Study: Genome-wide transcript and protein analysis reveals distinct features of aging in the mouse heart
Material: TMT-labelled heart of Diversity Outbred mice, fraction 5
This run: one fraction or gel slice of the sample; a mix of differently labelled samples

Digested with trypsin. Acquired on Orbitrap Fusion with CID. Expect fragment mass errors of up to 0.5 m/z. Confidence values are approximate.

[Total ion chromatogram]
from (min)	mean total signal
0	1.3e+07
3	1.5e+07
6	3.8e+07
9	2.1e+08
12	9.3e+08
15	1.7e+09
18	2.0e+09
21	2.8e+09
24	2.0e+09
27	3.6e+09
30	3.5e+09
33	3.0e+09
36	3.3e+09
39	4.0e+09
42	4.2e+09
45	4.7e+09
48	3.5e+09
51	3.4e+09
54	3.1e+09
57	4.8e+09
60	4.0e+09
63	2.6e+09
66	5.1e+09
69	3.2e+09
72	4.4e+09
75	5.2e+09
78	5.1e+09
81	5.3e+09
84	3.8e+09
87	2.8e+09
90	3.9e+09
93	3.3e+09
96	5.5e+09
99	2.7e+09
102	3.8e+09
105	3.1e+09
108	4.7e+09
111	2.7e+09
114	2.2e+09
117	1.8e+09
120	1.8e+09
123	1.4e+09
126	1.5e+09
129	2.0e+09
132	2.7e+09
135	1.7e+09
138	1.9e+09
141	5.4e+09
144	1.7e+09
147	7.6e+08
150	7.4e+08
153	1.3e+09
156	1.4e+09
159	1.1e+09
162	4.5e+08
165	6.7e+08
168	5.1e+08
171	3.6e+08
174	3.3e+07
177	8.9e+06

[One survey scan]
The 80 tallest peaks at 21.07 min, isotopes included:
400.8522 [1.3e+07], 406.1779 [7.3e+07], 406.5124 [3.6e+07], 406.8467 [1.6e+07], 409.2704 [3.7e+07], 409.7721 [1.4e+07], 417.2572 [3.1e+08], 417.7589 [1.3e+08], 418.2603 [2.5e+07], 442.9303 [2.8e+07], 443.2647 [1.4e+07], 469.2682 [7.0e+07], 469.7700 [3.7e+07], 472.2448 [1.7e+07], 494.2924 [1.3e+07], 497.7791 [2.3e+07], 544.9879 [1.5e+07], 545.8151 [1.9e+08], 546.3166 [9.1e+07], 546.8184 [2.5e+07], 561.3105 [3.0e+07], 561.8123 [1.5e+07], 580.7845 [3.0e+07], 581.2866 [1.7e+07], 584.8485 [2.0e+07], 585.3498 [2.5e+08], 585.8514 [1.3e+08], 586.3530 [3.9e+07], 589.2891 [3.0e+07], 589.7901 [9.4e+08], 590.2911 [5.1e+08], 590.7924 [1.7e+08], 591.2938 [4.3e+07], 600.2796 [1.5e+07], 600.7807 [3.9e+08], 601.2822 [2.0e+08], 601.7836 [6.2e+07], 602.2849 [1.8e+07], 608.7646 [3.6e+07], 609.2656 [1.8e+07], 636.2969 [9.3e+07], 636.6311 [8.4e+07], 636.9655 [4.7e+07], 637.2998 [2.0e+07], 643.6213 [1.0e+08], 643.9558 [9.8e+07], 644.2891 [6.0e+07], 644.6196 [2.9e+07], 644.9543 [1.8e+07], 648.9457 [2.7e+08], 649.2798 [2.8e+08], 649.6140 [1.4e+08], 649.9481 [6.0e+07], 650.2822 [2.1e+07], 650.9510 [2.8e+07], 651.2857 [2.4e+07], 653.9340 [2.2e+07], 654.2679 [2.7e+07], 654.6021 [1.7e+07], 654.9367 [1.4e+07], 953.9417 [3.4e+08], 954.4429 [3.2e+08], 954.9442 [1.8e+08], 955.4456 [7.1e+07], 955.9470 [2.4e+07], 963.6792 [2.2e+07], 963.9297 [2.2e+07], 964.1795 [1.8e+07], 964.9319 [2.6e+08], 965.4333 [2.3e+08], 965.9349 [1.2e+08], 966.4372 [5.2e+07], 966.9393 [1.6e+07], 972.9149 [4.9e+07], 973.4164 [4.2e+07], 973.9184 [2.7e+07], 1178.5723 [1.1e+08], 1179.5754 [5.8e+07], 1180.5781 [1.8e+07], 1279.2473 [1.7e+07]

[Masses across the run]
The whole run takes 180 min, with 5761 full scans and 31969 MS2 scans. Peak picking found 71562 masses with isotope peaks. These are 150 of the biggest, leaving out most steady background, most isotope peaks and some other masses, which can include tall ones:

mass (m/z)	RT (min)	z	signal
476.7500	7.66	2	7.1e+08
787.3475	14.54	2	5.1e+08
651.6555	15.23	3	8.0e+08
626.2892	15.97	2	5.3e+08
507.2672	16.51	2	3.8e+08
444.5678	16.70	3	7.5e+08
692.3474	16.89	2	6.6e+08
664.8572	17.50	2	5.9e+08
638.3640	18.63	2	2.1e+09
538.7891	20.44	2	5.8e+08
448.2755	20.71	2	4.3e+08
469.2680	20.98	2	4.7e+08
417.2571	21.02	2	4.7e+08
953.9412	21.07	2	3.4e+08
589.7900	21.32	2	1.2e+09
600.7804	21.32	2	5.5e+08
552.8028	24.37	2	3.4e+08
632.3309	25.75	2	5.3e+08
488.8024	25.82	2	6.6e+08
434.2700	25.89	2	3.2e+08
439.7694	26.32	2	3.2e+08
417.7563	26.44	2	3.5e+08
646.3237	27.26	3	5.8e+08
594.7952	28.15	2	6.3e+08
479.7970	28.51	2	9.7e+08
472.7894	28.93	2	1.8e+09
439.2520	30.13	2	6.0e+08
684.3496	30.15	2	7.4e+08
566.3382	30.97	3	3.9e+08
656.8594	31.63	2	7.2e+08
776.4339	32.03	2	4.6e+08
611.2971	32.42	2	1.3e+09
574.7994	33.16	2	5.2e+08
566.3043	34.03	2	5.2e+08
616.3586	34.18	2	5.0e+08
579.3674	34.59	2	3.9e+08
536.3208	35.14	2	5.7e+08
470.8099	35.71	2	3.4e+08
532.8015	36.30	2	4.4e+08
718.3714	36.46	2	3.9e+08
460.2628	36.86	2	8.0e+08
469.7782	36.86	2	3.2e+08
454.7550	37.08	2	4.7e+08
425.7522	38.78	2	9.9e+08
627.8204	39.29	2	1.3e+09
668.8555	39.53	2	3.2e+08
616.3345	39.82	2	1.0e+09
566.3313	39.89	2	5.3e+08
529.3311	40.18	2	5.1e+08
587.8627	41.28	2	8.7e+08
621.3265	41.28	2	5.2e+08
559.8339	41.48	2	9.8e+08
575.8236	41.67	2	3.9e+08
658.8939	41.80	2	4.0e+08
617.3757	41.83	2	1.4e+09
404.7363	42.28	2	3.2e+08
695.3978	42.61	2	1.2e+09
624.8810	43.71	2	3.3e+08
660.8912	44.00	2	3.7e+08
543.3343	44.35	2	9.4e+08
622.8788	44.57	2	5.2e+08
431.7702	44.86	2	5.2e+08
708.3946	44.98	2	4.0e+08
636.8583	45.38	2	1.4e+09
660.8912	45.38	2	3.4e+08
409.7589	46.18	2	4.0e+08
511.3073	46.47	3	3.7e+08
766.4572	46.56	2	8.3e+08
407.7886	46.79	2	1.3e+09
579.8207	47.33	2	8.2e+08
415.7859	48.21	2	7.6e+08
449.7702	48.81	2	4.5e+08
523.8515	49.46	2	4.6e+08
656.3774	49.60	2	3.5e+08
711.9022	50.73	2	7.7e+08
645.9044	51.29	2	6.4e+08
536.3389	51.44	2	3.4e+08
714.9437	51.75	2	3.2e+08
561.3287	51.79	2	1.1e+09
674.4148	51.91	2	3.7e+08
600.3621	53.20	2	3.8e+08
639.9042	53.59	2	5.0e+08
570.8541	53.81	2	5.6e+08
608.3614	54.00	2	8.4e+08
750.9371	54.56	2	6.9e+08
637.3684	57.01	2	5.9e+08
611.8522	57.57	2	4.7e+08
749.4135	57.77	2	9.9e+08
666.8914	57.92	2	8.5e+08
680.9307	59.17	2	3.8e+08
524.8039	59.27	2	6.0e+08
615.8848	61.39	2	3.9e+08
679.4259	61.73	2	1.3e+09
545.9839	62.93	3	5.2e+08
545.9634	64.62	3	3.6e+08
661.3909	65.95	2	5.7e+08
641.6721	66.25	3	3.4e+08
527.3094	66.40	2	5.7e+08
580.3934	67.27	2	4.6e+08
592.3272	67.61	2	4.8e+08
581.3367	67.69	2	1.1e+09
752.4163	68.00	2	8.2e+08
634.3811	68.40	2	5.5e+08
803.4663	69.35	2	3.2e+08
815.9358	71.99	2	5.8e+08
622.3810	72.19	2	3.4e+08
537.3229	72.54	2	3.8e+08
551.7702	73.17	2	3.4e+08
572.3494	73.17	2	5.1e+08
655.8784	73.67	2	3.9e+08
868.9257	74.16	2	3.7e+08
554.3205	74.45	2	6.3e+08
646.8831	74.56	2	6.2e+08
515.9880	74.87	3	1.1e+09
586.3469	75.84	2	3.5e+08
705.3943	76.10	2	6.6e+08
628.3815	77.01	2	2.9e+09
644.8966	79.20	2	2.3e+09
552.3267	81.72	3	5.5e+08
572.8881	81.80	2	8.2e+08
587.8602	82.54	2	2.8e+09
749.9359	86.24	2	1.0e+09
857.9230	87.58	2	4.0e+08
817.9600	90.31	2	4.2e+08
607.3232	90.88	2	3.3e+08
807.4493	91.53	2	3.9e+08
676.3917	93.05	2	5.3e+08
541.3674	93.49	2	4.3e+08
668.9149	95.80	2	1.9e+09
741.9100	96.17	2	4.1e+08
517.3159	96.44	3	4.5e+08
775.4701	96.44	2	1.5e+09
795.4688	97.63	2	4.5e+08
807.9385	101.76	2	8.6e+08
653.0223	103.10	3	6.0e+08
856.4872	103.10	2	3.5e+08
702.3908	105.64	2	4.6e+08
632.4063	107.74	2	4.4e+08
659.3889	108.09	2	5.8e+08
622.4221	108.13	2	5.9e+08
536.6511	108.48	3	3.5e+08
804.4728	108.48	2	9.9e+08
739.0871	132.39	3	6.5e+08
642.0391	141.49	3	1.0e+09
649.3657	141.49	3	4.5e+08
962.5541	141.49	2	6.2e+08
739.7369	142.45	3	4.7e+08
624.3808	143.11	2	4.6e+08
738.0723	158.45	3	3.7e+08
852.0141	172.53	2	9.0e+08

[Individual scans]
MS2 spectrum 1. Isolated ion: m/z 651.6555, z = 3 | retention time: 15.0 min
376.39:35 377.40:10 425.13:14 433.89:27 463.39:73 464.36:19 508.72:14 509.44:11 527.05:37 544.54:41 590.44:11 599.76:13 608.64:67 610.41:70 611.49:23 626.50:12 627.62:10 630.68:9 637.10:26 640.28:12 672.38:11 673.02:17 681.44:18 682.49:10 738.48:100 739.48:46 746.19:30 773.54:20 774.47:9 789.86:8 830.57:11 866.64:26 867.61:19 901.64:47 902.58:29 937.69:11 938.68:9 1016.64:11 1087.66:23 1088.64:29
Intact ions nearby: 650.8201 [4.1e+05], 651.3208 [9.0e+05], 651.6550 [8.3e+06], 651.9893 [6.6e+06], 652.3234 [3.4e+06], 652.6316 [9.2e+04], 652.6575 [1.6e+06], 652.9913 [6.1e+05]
Hits:
* (tmt)-HSGDFGADAQGAM(ox)SK(tmt) (confidence 0.99)
Source protein: Myoglobin (Mb, P04247)
Peak labels:
y1: 376.39
y1 iso1: 377.40
y6^2: 433.89
y2: 463.39
y2 iso1: 464.36
b8^2: 508.72
y8^2: 527.05
b9^2: 544.54
b10^2: 608.64
y3: 610.41
y3 iso1: 611.49
b4: 626.50
b11^2: 637.10
b12^2: 672.38
y4: 681.44
y4 iso1: 682.49
y5: 738.48
y5 iso1: 739.48
b13^2: 746.19
b5: 773.54
b5 iso1: 774.47
b6: 830.57
y6: 866.64
b7: 901.64
b7 iso1: 902.58
y7: 937.69
b8: 1016.64
b9: 1087.66

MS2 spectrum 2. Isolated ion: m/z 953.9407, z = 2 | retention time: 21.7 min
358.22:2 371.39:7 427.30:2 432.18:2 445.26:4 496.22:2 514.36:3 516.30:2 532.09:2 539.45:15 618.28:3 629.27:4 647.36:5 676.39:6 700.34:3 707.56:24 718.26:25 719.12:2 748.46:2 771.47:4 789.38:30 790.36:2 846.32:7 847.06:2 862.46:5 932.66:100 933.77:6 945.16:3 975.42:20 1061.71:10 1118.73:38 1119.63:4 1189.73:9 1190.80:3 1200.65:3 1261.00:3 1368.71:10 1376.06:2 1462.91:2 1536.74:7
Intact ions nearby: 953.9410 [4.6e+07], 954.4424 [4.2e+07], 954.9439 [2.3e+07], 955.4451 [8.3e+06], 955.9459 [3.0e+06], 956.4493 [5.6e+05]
Hits:
* (ac)-ADESSDAAGEPQPAPAPVR (confidence 0.99)
Source protein: Troponin I, cardiac muscle (Tnni3, P48787)
Peak labels:
b3: 358.22
y3: 371.39
b4-H2O: 427.30
b4: 445.26
b5-H2O: 514.36
y5: 539.45
b6-H2O: 629.27
b6: 647.36
b7-H2O: 700.34
y7: 707.56
b7: 718.26
b7 iso1: 719.12
b8-H2O: 771.47
b8: 789.38
b8 iso1: 790.36
b9: 846.32
y9: 932.66
y9 iso1: 933.77
prec-H2O^2: 945.16
b10: 975.42
y10: 1061.71
y11: 1118.73
y11 iso1: 1119.63
y12: 1189.73
y12 iso1: 1190.80
b12: 1200.65
b14: 1368.71
b16: 1536.74

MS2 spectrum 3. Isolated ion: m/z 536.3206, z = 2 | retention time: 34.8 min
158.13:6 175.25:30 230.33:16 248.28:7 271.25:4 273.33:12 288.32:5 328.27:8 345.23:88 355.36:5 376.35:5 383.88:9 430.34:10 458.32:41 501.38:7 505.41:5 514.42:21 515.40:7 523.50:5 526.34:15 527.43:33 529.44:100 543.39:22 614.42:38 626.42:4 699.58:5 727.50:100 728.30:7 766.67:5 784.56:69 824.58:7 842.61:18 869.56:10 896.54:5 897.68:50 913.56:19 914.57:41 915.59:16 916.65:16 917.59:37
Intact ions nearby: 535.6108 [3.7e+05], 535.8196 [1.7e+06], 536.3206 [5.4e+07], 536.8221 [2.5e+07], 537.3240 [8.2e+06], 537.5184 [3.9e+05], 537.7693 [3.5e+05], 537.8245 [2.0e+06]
Hits:
* (tmt)-DLAPTGIR (confidence 0.95)
Source protein: 3-hydroxyacyl-CoA dehydrogenase type-2 (Hsd17b10, O08756)
Peak labels:
y1-NH3: 158.13
y1: 175.25
y2-NH3: 271.25
y2: 288.32
y3-NH3: 328.27
b1 or y3: 345.23
y7-H2O^2: 355.36
a2: 430.34
b2: 458.32
a3: 501.38
y5-NH3: 526.34
prec-H2O^2: 527.43
b3: 529.44
y5: 543.39
y6: 614.42
b4: 626.42
y7: 727.50
y7 iso1: 728.30
b6: 784.56
a7: 869.56
b7: 897.68

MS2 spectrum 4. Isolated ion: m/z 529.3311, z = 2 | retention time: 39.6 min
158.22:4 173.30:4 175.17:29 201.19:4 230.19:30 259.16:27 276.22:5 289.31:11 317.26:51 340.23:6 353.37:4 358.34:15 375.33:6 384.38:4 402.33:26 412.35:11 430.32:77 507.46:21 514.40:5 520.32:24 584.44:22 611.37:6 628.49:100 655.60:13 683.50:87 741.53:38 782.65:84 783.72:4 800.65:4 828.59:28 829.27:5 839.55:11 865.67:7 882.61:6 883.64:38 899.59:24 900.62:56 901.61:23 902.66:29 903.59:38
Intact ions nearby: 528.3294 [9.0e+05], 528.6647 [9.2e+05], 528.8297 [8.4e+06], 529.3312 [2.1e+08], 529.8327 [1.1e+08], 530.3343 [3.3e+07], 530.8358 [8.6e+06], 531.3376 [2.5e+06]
Hits:
* (tmt)-SLPGVVTR (confidence 0.99)
Source protein: Isocitrate dehydrogenase [NAD] subunit gamma 1, mitochondrial (Idh3g, P70404)
Peak labels:
y1-NH3: 158.22
y1: 175.17
y2-NH3: 259.16
y2: 276.22
a1: 289.31
b1: 317.26
y3-NH3: 358.34
y3: 375.33
a2: 402.33
b2-H2O: 412.35
b2: 430.32
y5-NH3: 514.40
prec-H2O^2: 520.32
b4: 584.44
y6-NH3: 611.37
y6: 628.49
b5: 683.50
y7: 741.53
b6: 782.65
b6 iso1: 783.72
b7-H2O: 865.67
b7: 883.64

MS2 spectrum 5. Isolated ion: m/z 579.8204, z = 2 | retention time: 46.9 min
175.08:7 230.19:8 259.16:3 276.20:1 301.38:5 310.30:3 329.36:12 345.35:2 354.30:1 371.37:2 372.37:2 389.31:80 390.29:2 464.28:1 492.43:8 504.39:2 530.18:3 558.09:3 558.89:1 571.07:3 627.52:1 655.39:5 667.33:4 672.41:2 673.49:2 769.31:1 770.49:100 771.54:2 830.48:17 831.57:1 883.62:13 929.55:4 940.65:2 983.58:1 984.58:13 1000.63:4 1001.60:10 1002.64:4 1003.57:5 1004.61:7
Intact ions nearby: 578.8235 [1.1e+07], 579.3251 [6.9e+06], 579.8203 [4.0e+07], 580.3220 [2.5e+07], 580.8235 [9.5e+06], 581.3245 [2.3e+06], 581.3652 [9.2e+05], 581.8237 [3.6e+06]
Hits:
* (tmt)-VYYDLTR (confidence 0.99)
Source protein: 2-oxoglutarate dehydrogenase complex component E1 (Ogdh, Q60597)
Peak labels:
y1: 175.08
y2-NH3: 259.16
y2: 276.20
a1: 301.38
b1: 329.36
y3-H2O: 371.37
y3-NH3: 372.37
y3: 389.31
y3 iso1: 390.29
b2: 492.43
y4: 504.39
prec-H2O^2: 571.07
b3: 655.39
y5: 667.33
b4: 770.49
b4 iso1: 771.54
y6: 830.48
y6 iso1: 831.57
b5: 883.62
b6: 984.58

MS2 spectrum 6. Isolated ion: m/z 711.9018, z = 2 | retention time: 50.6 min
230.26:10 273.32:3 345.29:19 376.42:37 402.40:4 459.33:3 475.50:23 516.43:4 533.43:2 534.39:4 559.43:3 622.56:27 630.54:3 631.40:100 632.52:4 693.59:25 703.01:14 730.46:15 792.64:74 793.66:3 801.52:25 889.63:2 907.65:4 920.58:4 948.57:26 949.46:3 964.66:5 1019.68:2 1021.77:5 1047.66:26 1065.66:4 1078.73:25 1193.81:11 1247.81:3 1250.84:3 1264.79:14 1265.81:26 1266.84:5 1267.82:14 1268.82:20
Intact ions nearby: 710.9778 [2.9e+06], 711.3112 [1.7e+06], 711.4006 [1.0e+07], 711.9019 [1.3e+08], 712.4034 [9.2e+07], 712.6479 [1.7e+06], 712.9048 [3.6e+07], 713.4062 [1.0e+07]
Hits:
* (tmt)-DGGGDVAFVK(tmt) (confidence 0.99)
Source protein: Serotransferrin (Tf, Q921I1)
Peak labels:
b1: 345.29
y1: 376.42
b2: 402.40
b3: 459.33
y2: 475.50
b4: 516.43
y3: 622.56
b5: 631.40
b5 iso1: 632.52
y4: 693.59
prec-H2O^2: 703.01
b6: 730.46
y5: 792.64
y5 iso1: 793.66
b7: 801.52
y6-H2O: 889.63
y6: 907.65
a8: 920.58
b8: 948.57
b8 iso1: 949.46
y7: 964.66
a9: 1019.68
y8: 1021.77
b9: 1047.66
y9: 1078.73

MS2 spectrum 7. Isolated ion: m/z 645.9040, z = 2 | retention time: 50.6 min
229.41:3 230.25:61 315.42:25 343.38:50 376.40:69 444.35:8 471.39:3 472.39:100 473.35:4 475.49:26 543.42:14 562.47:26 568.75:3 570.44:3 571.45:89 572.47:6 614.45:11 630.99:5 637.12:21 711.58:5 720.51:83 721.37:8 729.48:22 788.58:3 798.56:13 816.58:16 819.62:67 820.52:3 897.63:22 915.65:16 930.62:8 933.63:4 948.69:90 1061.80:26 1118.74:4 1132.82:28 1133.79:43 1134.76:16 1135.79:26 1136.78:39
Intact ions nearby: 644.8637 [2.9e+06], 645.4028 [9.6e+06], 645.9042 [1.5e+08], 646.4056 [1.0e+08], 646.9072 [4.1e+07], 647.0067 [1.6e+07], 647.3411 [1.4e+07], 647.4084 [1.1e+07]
Hits:
* (tmt)-IEVASSVK(tmt) (confidence 0.99)
Source protein: Sarcoplasmic/endoplasmic reticulum calcium ATPase 2 (Atp2a2, O55143)
Peak labels:
a1: 315.42
b1: 343.38
y1: 376.40
a2: 444.35
b2: 472.39
b2 iso1: 473.35
y2: 475.49
a3: 543.42
y3: 562.47
b3: 571.45
b3 iso1: 572.47
prec-H2O^2: 637.12
b5-H2O: 711.58
y5: 720.51
y5 iso1: 721.37
b5: 729.48
a6: 788.58
b6-H2O: 798.56
b6: 816.58
y6: 819.62
y6 iso1: 820.52
b7-H2O: 897.63
b7: 915.65
y7-H2O: 930.62
y7: 948.69

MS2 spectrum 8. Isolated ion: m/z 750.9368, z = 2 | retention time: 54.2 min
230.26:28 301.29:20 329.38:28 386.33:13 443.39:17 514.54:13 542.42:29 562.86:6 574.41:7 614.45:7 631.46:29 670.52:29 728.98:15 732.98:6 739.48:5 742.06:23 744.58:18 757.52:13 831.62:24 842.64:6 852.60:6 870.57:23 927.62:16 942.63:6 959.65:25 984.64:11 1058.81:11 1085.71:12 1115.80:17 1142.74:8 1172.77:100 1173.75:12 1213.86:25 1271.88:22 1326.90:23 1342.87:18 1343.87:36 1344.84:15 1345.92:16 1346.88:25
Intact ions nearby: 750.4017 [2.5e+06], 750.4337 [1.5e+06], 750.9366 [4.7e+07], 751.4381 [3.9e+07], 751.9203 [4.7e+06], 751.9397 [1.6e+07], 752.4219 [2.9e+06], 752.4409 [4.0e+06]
Hits:
* (tmt)-VGGVQSLGGTGALR (confidence 0.99)
Source protein: Aspartate aminotransferase, cytoplasmic (Got1, P05201)
Peak labels:
a1: 301.29
b1: 329.38
b2: 386.33
b3: 443.39
a4: 514.54
b4: 542.42
y6: 574.41
y7-NH3: 614.45
y7: 631.46
b5: 670.52
b6-H2O: 739.48
prec-H2O^2: 742.06
y8: 744.58
b6: 757.52
y9: 831.62
a7: 842.64
b7-H2O: 852.60
b7: 870.57
b8: 927.62
y10-NH3: 942.63
y10: 959.65
b9: 984.64
y11: 1058.81
b10: 1085.71
y12: 1115.80
b11: 1142.74
y13: 1172.77
y13 iso1: 1173.75
b12: 1213.86
b13: 1326.90

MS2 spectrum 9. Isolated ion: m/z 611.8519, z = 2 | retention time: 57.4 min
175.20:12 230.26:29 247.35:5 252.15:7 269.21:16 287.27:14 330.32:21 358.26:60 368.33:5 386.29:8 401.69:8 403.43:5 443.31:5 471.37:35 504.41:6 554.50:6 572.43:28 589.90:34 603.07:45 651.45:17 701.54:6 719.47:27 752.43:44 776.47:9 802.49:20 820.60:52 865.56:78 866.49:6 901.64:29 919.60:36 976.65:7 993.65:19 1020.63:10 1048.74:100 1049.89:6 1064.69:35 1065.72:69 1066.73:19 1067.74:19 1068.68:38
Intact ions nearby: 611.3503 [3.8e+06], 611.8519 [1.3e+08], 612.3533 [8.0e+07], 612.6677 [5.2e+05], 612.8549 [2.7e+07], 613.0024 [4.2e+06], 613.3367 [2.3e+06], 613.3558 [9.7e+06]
Hits:
* (tmt)-QLTFTVER (confidence 0.99)
Source protein: Titin (Ttn, A2ASS6)
Peak labels:
y1: 175.20
y2-NH3: 287.27
a1: 330.32
b1: 358.26
y3-NH3: 386.29
y3: 403.43
a2: 443.31
b2: 471.37
y4: 504.41
b3-H2O: 554.50
b3: 572.43
prec-H2O^2: 603.07
y5: 651.45
b4-H2O: 701.54
b4: 719.47
y6: 752.43
b5-H2O: 802.49
b5: 820.60
y7: 865.56
y7 iso1: 866.49
b6-H2O: 901.64
b6: 919.60
a7: 1020.63
b7: 1048.74
b7 iso1: 1049.89

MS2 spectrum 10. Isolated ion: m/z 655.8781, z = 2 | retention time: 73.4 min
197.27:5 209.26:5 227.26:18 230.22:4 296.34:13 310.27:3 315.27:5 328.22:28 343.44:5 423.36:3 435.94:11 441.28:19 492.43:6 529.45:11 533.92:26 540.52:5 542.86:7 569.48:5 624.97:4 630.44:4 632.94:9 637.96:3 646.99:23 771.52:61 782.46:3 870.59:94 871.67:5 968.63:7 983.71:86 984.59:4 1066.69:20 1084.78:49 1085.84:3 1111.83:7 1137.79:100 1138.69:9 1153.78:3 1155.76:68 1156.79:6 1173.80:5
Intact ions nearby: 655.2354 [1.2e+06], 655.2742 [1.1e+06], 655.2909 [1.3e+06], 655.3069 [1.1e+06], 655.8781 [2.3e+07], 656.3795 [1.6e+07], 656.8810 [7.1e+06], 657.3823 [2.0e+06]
Hits:
* (tmt)-IGEEIVITAH (confidence 0.99)
Source protein: Acyl-coenzyme A thioesterase 13 (Acot13, Q9CQR4)
Peak labels:
y2-H2O: 209.26
y2: 227.26
y3-H2O: 310.27
a1: 315.27
y3: 328.22
b1: 343.44
y4-H2O: 423.36
y4: 441.28
b3: 529.45
y5: 540.52
a4: 630.44
prec-H2O^2: 646.99
b5: 771.52
y7: 782.46
b6: 870.59
b6 iso1: 871.67
y9: 968.63
b7: 983.71
b7 iso1: 984.59
b8-H2O: 1066.69
b8: 1084.78
b8 iso1: 1085.84
b9-H2O: 1137.79
b9-H2O iso1: 1138.69
b9: 1155.76
b9 iso1: 1156.79

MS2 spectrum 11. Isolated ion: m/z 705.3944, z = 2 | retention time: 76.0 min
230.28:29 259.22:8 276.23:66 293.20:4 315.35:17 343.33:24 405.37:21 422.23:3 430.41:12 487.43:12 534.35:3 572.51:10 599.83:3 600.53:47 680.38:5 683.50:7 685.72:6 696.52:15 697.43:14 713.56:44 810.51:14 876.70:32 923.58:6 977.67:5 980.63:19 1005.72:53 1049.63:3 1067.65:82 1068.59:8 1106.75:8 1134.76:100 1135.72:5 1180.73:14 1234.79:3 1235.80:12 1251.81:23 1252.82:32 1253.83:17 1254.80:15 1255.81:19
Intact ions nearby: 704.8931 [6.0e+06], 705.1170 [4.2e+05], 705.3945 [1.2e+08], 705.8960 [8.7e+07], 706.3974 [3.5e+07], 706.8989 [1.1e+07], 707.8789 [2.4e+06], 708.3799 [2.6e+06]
Hits:
* (tmt)-ISGLIYEETR (confidence 0.99)
Source protein: Histone H4 (H4c1, P62806)
Peak labels:
y2-NH3: 259.22
y2: 276.23
a1: 315.35
b1: 343.33
y3: 405.37
b2: 430.41
b3: 487.43
y4: 534.35
a4: 572.51
b4: 600.53
y5-NH3: 680.38
a5: 685.72
prec-H2O^2: 696.52
y5: 697.43
b5: 713.56
y6: 810.51
b6: 876.70
y7: 923.58
a7: 977.67
y8: 980.63
b7: 1005.72
y9-H2O: 1049.63
y9: 1067.65
y9 iso1: 1068.59
a8: 1106.75
b8: 1134.76
b8 iso1: 1135.72
b9: 1235.80

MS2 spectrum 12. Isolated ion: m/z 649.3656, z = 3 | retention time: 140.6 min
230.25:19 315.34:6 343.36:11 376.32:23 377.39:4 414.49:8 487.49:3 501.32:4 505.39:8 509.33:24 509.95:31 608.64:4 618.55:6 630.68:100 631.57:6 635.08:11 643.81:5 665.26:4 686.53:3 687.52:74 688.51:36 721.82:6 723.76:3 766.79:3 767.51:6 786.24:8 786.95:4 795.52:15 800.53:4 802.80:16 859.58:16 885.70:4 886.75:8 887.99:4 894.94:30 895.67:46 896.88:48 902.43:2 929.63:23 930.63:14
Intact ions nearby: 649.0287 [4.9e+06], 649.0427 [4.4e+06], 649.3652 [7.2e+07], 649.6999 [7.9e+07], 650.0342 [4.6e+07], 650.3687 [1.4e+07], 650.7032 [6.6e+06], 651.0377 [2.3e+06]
Hits: no peptide assigned

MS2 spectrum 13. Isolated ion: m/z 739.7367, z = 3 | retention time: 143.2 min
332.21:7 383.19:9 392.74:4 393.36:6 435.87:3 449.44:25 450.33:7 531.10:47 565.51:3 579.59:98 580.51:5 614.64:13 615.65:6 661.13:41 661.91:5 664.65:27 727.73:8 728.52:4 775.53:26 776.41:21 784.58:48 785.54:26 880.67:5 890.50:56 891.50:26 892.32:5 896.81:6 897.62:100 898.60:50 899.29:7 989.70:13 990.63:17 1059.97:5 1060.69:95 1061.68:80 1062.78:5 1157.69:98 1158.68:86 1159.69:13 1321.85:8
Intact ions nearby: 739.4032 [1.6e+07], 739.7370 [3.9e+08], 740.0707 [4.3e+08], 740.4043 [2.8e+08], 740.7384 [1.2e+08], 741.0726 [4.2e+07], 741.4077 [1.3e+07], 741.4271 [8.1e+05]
Hits:
* (tmt)-AIAELGIYPAVDPLDSTSR (confidence 0.99)
Source protein: ATP synthase F(1) complex catalytic subunit beta, mitochondrial (Atp5f1b, P56480)
Peak labels:
b7^2: 449.44
y10^2: 531.10
y5: 565.51
y11^2 or b9^2: 579.59
b4 or b10^2: 614.64
y12^2: 661.13
b11^2: 664.65
b5: 727.73
y7: 775.53
b6: 784.58
b6 iso1: 785.54
b7-NH3: 880.67
y8: 890.50
y8 iso1: 891.50
b7: 897.62
b7 iso1: 898.60
y9: 989.70
b8 or y10: 1060.69
y11: 1157.69
y11 iso1: 1158.68

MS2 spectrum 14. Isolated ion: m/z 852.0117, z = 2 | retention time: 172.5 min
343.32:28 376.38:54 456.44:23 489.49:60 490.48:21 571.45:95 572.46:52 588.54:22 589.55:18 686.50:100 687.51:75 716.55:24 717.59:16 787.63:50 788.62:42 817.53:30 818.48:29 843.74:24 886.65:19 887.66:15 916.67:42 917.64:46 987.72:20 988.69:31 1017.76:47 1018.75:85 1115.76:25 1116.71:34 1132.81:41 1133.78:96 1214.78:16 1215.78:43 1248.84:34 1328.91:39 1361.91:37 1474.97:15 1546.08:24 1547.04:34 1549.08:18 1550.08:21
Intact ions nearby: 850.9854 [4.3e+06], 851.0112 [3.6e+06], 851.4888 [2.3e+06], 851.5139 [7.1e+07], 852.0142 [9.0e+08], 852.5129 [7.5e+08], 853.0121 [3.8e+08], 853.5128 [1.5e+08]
Hits:
* (tmt)-LIDDMVAQVLK(tmt) (confidence 0.99)
Source protein: Isocitrate dehydrogenase [NADP], mitochondrial (Idh2, P54071)
Peak labels:
b1: 343.32
y1: 376.38
b2: 456.44
y2: 489.49
y2 iso1: 490.48
b3: 571.45
y3: 588.54
b4: 686.50
y4: 716.55
y5: 787.63
b5: 817.53
y6: 886.65
b6: 916.67
b7: 987.72
y7: 1017.76
b8 or y8-NH3: 1115.76
y8: 1132.81
b9: 1214.78

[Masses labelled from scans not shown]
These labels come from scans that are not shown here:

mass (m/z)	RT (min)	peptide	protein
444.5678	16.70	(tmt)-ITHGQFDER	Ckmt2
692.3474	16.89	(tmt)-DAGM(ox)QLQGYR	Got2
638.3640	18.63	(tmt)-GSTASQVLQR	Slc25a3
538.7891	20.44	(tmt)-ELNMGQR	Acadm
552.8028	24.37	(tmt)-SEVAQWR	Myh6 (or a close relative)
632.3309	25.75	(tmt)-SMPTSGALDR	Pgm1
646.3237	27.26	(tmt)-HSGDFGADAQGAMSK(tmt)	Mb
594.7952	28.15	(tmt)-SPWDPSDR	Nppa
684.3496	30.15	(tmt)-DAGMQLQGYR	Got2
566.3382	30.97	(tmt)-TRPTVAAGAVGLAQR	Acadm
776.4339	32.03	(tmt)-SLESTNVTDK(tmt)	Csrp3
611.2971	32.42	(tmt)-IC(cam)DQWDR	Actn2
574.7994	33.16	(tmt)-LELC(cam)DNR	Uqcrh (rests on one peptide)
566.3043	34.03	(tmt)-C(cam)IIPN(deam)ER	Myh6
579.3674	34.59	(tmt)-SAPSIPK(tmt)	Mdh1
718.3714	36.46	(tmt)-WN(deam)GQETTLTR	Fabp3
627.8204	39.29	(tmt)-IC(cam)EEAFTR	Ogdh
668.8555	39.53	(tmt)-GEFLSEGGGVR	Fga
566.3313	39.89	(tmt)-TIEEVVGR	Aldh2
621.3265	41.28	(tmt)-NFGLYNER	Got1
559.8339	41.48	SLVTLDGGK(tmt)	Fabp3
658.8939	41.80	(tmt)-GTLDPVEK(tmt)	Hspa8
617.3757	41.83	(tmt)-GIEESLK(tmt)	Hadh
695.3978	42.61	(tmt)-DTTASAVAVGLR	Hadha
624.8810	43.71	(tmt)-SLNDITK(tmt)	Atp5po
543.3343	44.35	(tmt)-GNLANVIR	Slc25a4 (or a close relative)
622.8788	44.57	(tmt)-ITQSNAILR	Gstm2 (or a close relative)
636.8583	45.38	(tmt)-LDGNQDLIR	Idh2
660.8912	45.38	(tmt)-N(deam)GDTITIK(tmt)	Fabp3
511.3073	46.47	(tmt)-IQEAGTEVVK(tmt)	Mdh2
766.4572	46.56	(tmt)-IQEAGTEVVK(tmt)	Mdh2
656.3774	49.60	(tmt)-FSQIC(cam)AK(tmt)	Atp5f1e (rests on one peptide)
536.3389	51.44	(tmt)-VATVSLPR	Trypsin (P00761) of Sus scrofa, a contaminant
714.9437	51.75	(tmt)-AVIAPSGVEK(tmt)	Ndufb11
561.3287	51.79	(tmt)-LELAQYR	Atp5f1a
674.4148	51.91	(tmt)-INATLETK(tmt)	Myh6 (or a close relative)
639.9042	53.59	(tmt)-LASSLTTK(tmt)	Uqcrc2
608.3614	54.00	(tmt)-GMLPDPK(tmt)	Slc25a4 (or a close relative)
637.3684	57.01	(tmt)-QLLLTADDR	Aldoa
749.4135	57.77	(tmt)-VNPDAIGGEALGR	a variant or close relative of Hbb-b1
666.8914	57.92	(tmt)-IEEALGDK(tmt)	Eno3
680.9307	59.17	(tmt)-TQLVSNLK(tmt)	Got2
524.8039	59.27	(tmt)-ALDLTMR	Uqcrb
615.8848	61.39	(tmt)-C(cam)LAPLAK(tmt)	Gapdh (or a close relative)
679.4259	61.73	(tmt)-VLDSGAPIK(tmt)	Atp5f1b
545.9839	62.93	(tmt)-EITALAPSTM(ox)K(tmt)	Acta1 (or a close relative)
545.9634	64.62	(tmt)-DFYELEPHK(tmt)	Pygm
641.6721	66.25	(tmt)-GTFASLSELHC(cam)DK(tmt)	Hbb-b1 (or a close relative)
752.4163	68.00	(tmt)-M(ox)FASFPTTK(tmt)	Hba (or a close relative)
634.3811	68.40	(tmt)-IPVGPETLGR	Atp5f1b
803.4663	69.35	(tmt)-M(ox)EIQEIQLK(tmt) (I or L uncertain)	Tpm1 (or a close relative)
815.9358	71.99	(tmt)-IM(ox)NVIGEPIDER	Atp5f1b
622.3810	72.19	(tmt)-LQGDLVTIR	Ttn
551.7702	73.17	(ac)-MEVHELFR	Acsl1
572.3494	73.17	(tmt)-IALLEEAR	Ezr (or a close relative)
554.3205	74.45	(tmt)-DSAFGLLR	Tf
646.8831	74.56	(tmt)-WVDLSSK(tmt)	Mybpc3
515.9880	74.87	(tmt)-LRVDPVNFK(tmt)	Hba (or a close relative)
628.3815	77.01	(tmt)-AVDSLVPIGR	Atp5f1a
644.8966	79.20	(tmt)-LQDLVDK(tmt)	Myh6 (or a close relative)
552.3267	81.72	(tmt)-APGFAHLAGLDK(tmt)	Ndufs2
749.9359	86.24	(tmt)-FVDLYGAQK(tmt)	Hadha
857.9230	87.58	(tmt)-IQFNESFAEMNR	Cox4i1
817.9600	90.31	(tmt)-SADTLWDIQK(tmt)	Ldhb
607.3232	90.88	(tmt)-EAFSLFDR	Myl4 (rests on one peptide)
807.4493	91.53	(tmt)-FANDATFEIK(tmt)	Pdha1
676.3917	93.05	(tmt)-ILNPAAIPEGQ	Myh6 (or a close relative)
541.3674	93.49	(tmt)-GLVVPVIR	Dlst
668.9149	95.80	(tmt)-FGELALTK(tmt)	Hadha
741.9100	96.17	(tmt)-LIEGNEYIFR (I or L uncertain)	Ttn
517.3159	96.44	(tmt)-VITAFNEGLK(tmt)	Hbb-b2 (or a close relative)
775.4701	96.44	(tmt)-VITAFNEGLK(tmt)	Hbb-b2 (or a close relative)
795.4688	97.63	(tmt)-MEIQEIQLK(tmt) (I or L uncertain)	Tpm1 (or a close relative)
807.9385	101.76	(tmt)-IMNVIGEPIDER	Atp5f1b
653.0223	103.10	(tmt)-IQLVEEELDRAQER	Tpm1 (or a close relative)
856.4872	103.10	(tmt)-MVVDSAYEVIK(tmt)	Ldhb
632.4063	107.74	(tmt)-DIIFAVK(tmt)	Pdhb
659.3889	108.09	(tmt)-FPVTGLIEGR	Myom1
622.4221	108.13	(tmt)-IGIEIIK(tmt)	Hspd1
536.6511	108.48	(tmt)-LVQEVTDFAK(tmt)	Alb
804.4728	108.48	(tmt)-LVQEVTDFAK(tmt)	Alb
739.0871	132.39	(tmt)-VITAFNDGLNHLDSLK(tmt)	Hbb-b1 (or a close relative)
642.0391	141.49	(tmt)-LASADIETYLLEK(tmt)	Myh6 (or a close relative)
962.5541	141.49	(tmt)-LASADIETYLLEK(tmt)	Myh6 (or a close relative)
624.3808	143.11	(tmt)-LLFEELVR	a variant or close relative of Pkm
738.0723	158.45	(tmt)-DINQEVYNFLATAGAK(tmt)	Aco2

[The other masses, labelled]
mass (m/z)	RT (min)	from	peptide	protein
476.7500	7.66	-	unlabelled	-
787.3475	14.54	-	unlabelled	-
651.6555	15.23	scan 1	(tmt)-HSGDFGADAQGAM(ox)SK(tmt)	Mb
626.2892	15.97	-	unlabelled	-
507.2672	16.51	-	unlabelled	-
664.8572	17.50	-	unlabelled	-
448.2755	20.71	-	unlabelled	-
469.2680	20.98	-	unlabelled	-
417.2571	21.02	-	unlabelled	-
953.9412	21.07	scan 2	(ac)-ADESSDAAGEPQPAPAPVR	Tnni3
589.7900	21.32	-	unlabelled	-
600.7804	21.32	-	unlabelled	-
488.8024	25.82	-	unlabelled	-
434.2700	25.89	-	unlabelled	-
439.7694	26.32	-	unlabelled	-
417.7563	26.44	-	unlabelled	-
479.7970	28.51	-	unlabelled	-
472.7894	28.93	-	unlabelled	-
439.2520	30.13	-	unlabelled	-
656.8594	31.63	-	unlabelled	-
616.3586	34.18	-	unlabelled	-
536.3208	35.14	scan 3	(tmt)-DLAPTGIR	Hsd17b10
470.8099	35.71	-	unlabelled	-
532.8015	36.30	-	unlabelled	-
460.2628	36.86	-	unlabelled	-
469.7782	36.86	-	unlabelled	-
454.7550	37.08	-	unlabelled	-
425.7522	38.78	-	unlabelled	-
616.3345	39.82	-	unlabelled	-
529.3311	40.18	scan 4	(tmt)-SLPGVVTR	Idh3g
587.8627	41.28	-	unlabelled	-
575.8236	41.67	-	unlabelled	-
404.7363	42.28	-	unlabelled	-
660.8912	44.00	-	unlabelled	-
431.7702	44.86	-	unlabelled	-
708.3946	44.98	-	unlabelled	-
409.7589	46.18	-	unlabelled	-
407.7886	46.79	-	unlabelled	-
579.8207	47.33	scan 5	(tmt)-VYYDLTR	Ogdh
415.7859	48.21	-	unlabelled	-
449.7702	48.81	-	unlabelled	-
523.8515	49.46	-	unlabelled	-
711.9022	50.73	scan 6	(tmt)-DGGGDVAFVK(tmt)	Tf
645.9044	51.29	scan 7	(tmt)-IEVASSVK(tmt)	Atp2a2
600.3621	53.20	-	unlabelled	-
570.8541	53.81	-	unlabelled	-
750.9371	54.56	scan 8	(tmt)-VGGVQSLGGTGALR	Got1
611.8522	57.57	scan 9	(tmt)-QLTFTVER	Ttn
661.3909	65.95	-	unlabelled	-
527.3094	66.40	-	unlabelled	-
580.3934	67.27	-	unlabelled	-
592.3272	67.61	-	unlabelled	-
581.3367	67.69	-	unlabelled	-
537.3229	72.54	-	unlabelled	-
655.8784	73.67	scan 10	(tmt)-IGEEIVITAH	Acot13
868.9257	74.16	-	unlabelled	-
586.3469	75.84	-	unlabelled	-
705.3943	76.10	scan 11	(tmt)-ISGLIYEETR	H4c1
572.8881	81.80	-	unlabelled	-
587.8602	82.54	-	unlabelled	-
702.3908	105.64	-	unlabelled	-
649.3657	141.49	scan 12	unlabelled	-
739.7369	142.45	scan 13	(tmt)-AIAELGIYPAVDPLDSTSR	Atp5f1b
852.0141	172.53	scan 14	(tmt)-LIDDMVAQVLK(tmt)	Idh2

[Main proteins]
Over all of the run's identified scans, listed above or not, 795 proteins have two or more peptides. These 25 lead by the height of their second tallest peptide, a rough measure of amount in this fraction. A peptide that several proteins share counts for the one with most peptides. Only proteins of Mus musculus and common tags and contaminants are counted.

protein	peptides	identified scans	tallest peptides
ATP synthase F(1) complex subunit alpha, mitochondrial (Atp5f1a, Q03265)	27	67	2.9e+09 1.3e+09 1.1e+09
Trifunctional enzyme subunit alpha, mitochondrial (Hadha, Q8BMS1)	19	62	1.9e+09 1.2e+09 1.0e+09
Myosin-6 (Myh6, Q02566)	83	188	2.3e+09 1.0e+09 5.3e+08
Isocitrate dehydrogenase [NADP], mitochondrial (Idh2, P54071)	21	54	1.4e+09 9.0e+08 2.8e+08
ATP synthase F(1) complex catalytic subunit beta, mitochondrial (Atp5f1b, P56480)	22	78	1.3e+09 8.6e+08 5.5e+08
ADP/ATP translocase 1 (Slc25a4, P48962)	19	30	9.4e+08 8.4e+08 2.1e+08
2-oxoglutarate dehydrogenase complex component E1 (Ogdh, Q60597)	12	33	1.3e+09 8.2e+08 8.7e+07
Hemoglobin subunit alpha (Hba, P01942)	10	24	1.1e+09 8.2e+08 2.9e+08
Hemoglobin subunit beta-1 (Hbb-b1, P02088)	19	73	9.9e+08 6.5e+08 3.4e+08
Serotransferrin (Tf, Q921I1)	8	9	7.7e+08 6.3e+08 2.7e+07
Sarcoplasmic/endoplasmic reticulum calcium ATPase 2 (Atp2a2, O55143)	24	68	6.4e+08 5.5e+08 2.6e+08
Aspartate aminotransferase, cytoplasmic (Got1, P05201)	9	13	6.9e+08 5.2e+08 2.5e+08
Tropomyosin alpha-1 chain (Tpm1, P58771)	7	52	6.0e+08 4.5e+08 1.5e+08
Titin (Ttn, A2ASS6)	244	360	4.7e+08 4.1e+08 3.4e+08
Glyceraldehyde-3-phosphate dehydrogenase (Gapdh, P16858)	19	48	1.1e+09 3.9e+08 1.6e+08
Medium-chain specific acyl-CoA dehydrogenase, mitochondrial (Acadm, P45952)	12	19	5.8e+08 3.9e+08 1.8e+08
Fatty acid-binding protein, heart (Fabp3, P11404)	7	15	9.8e+08 3.9e+08 3.4e+08
Aspartate aminotransferase, mitochondrial (Got2, P05202)	11	27	7.4e+08 3.8e+08 1.6e+08
60 kDa heat shock protein, mitochondrial (Hspd1, P63038)	3	3	5.9e+08 3.8e+08 1.2e+06
L-lactate dehydrogenase B chain (Ldhb, P16125)	9	24	4.2e+08 3.5e+08 1.5e+08
Glycogen phosphorylase, muscle form (Pygm, Q9WUB3)	11	13	3.6e+08 3.1e+08 2.9e+07
Myosin-binding protein C, cardiac-type (Mybpc3, O70468)	14	25	6.2e+08 2.9e+08 2.2e+08
Malate dehydrogenase, mitochondrial (Mdh2, P08249)	11	24	8.3e+08 2.9e+08 1.2e+08
Fructose-bisphosphate aldolase A (Aldoa, P05064)	15	28	5.9e+08 2.5e+08 1.5e+08
Pyruvate dehydrogenase E1 component subunit beta, mitochondrial (Pdhb, Q9D051)	5	10	4.4e+08 2.5e+08 6.2e+07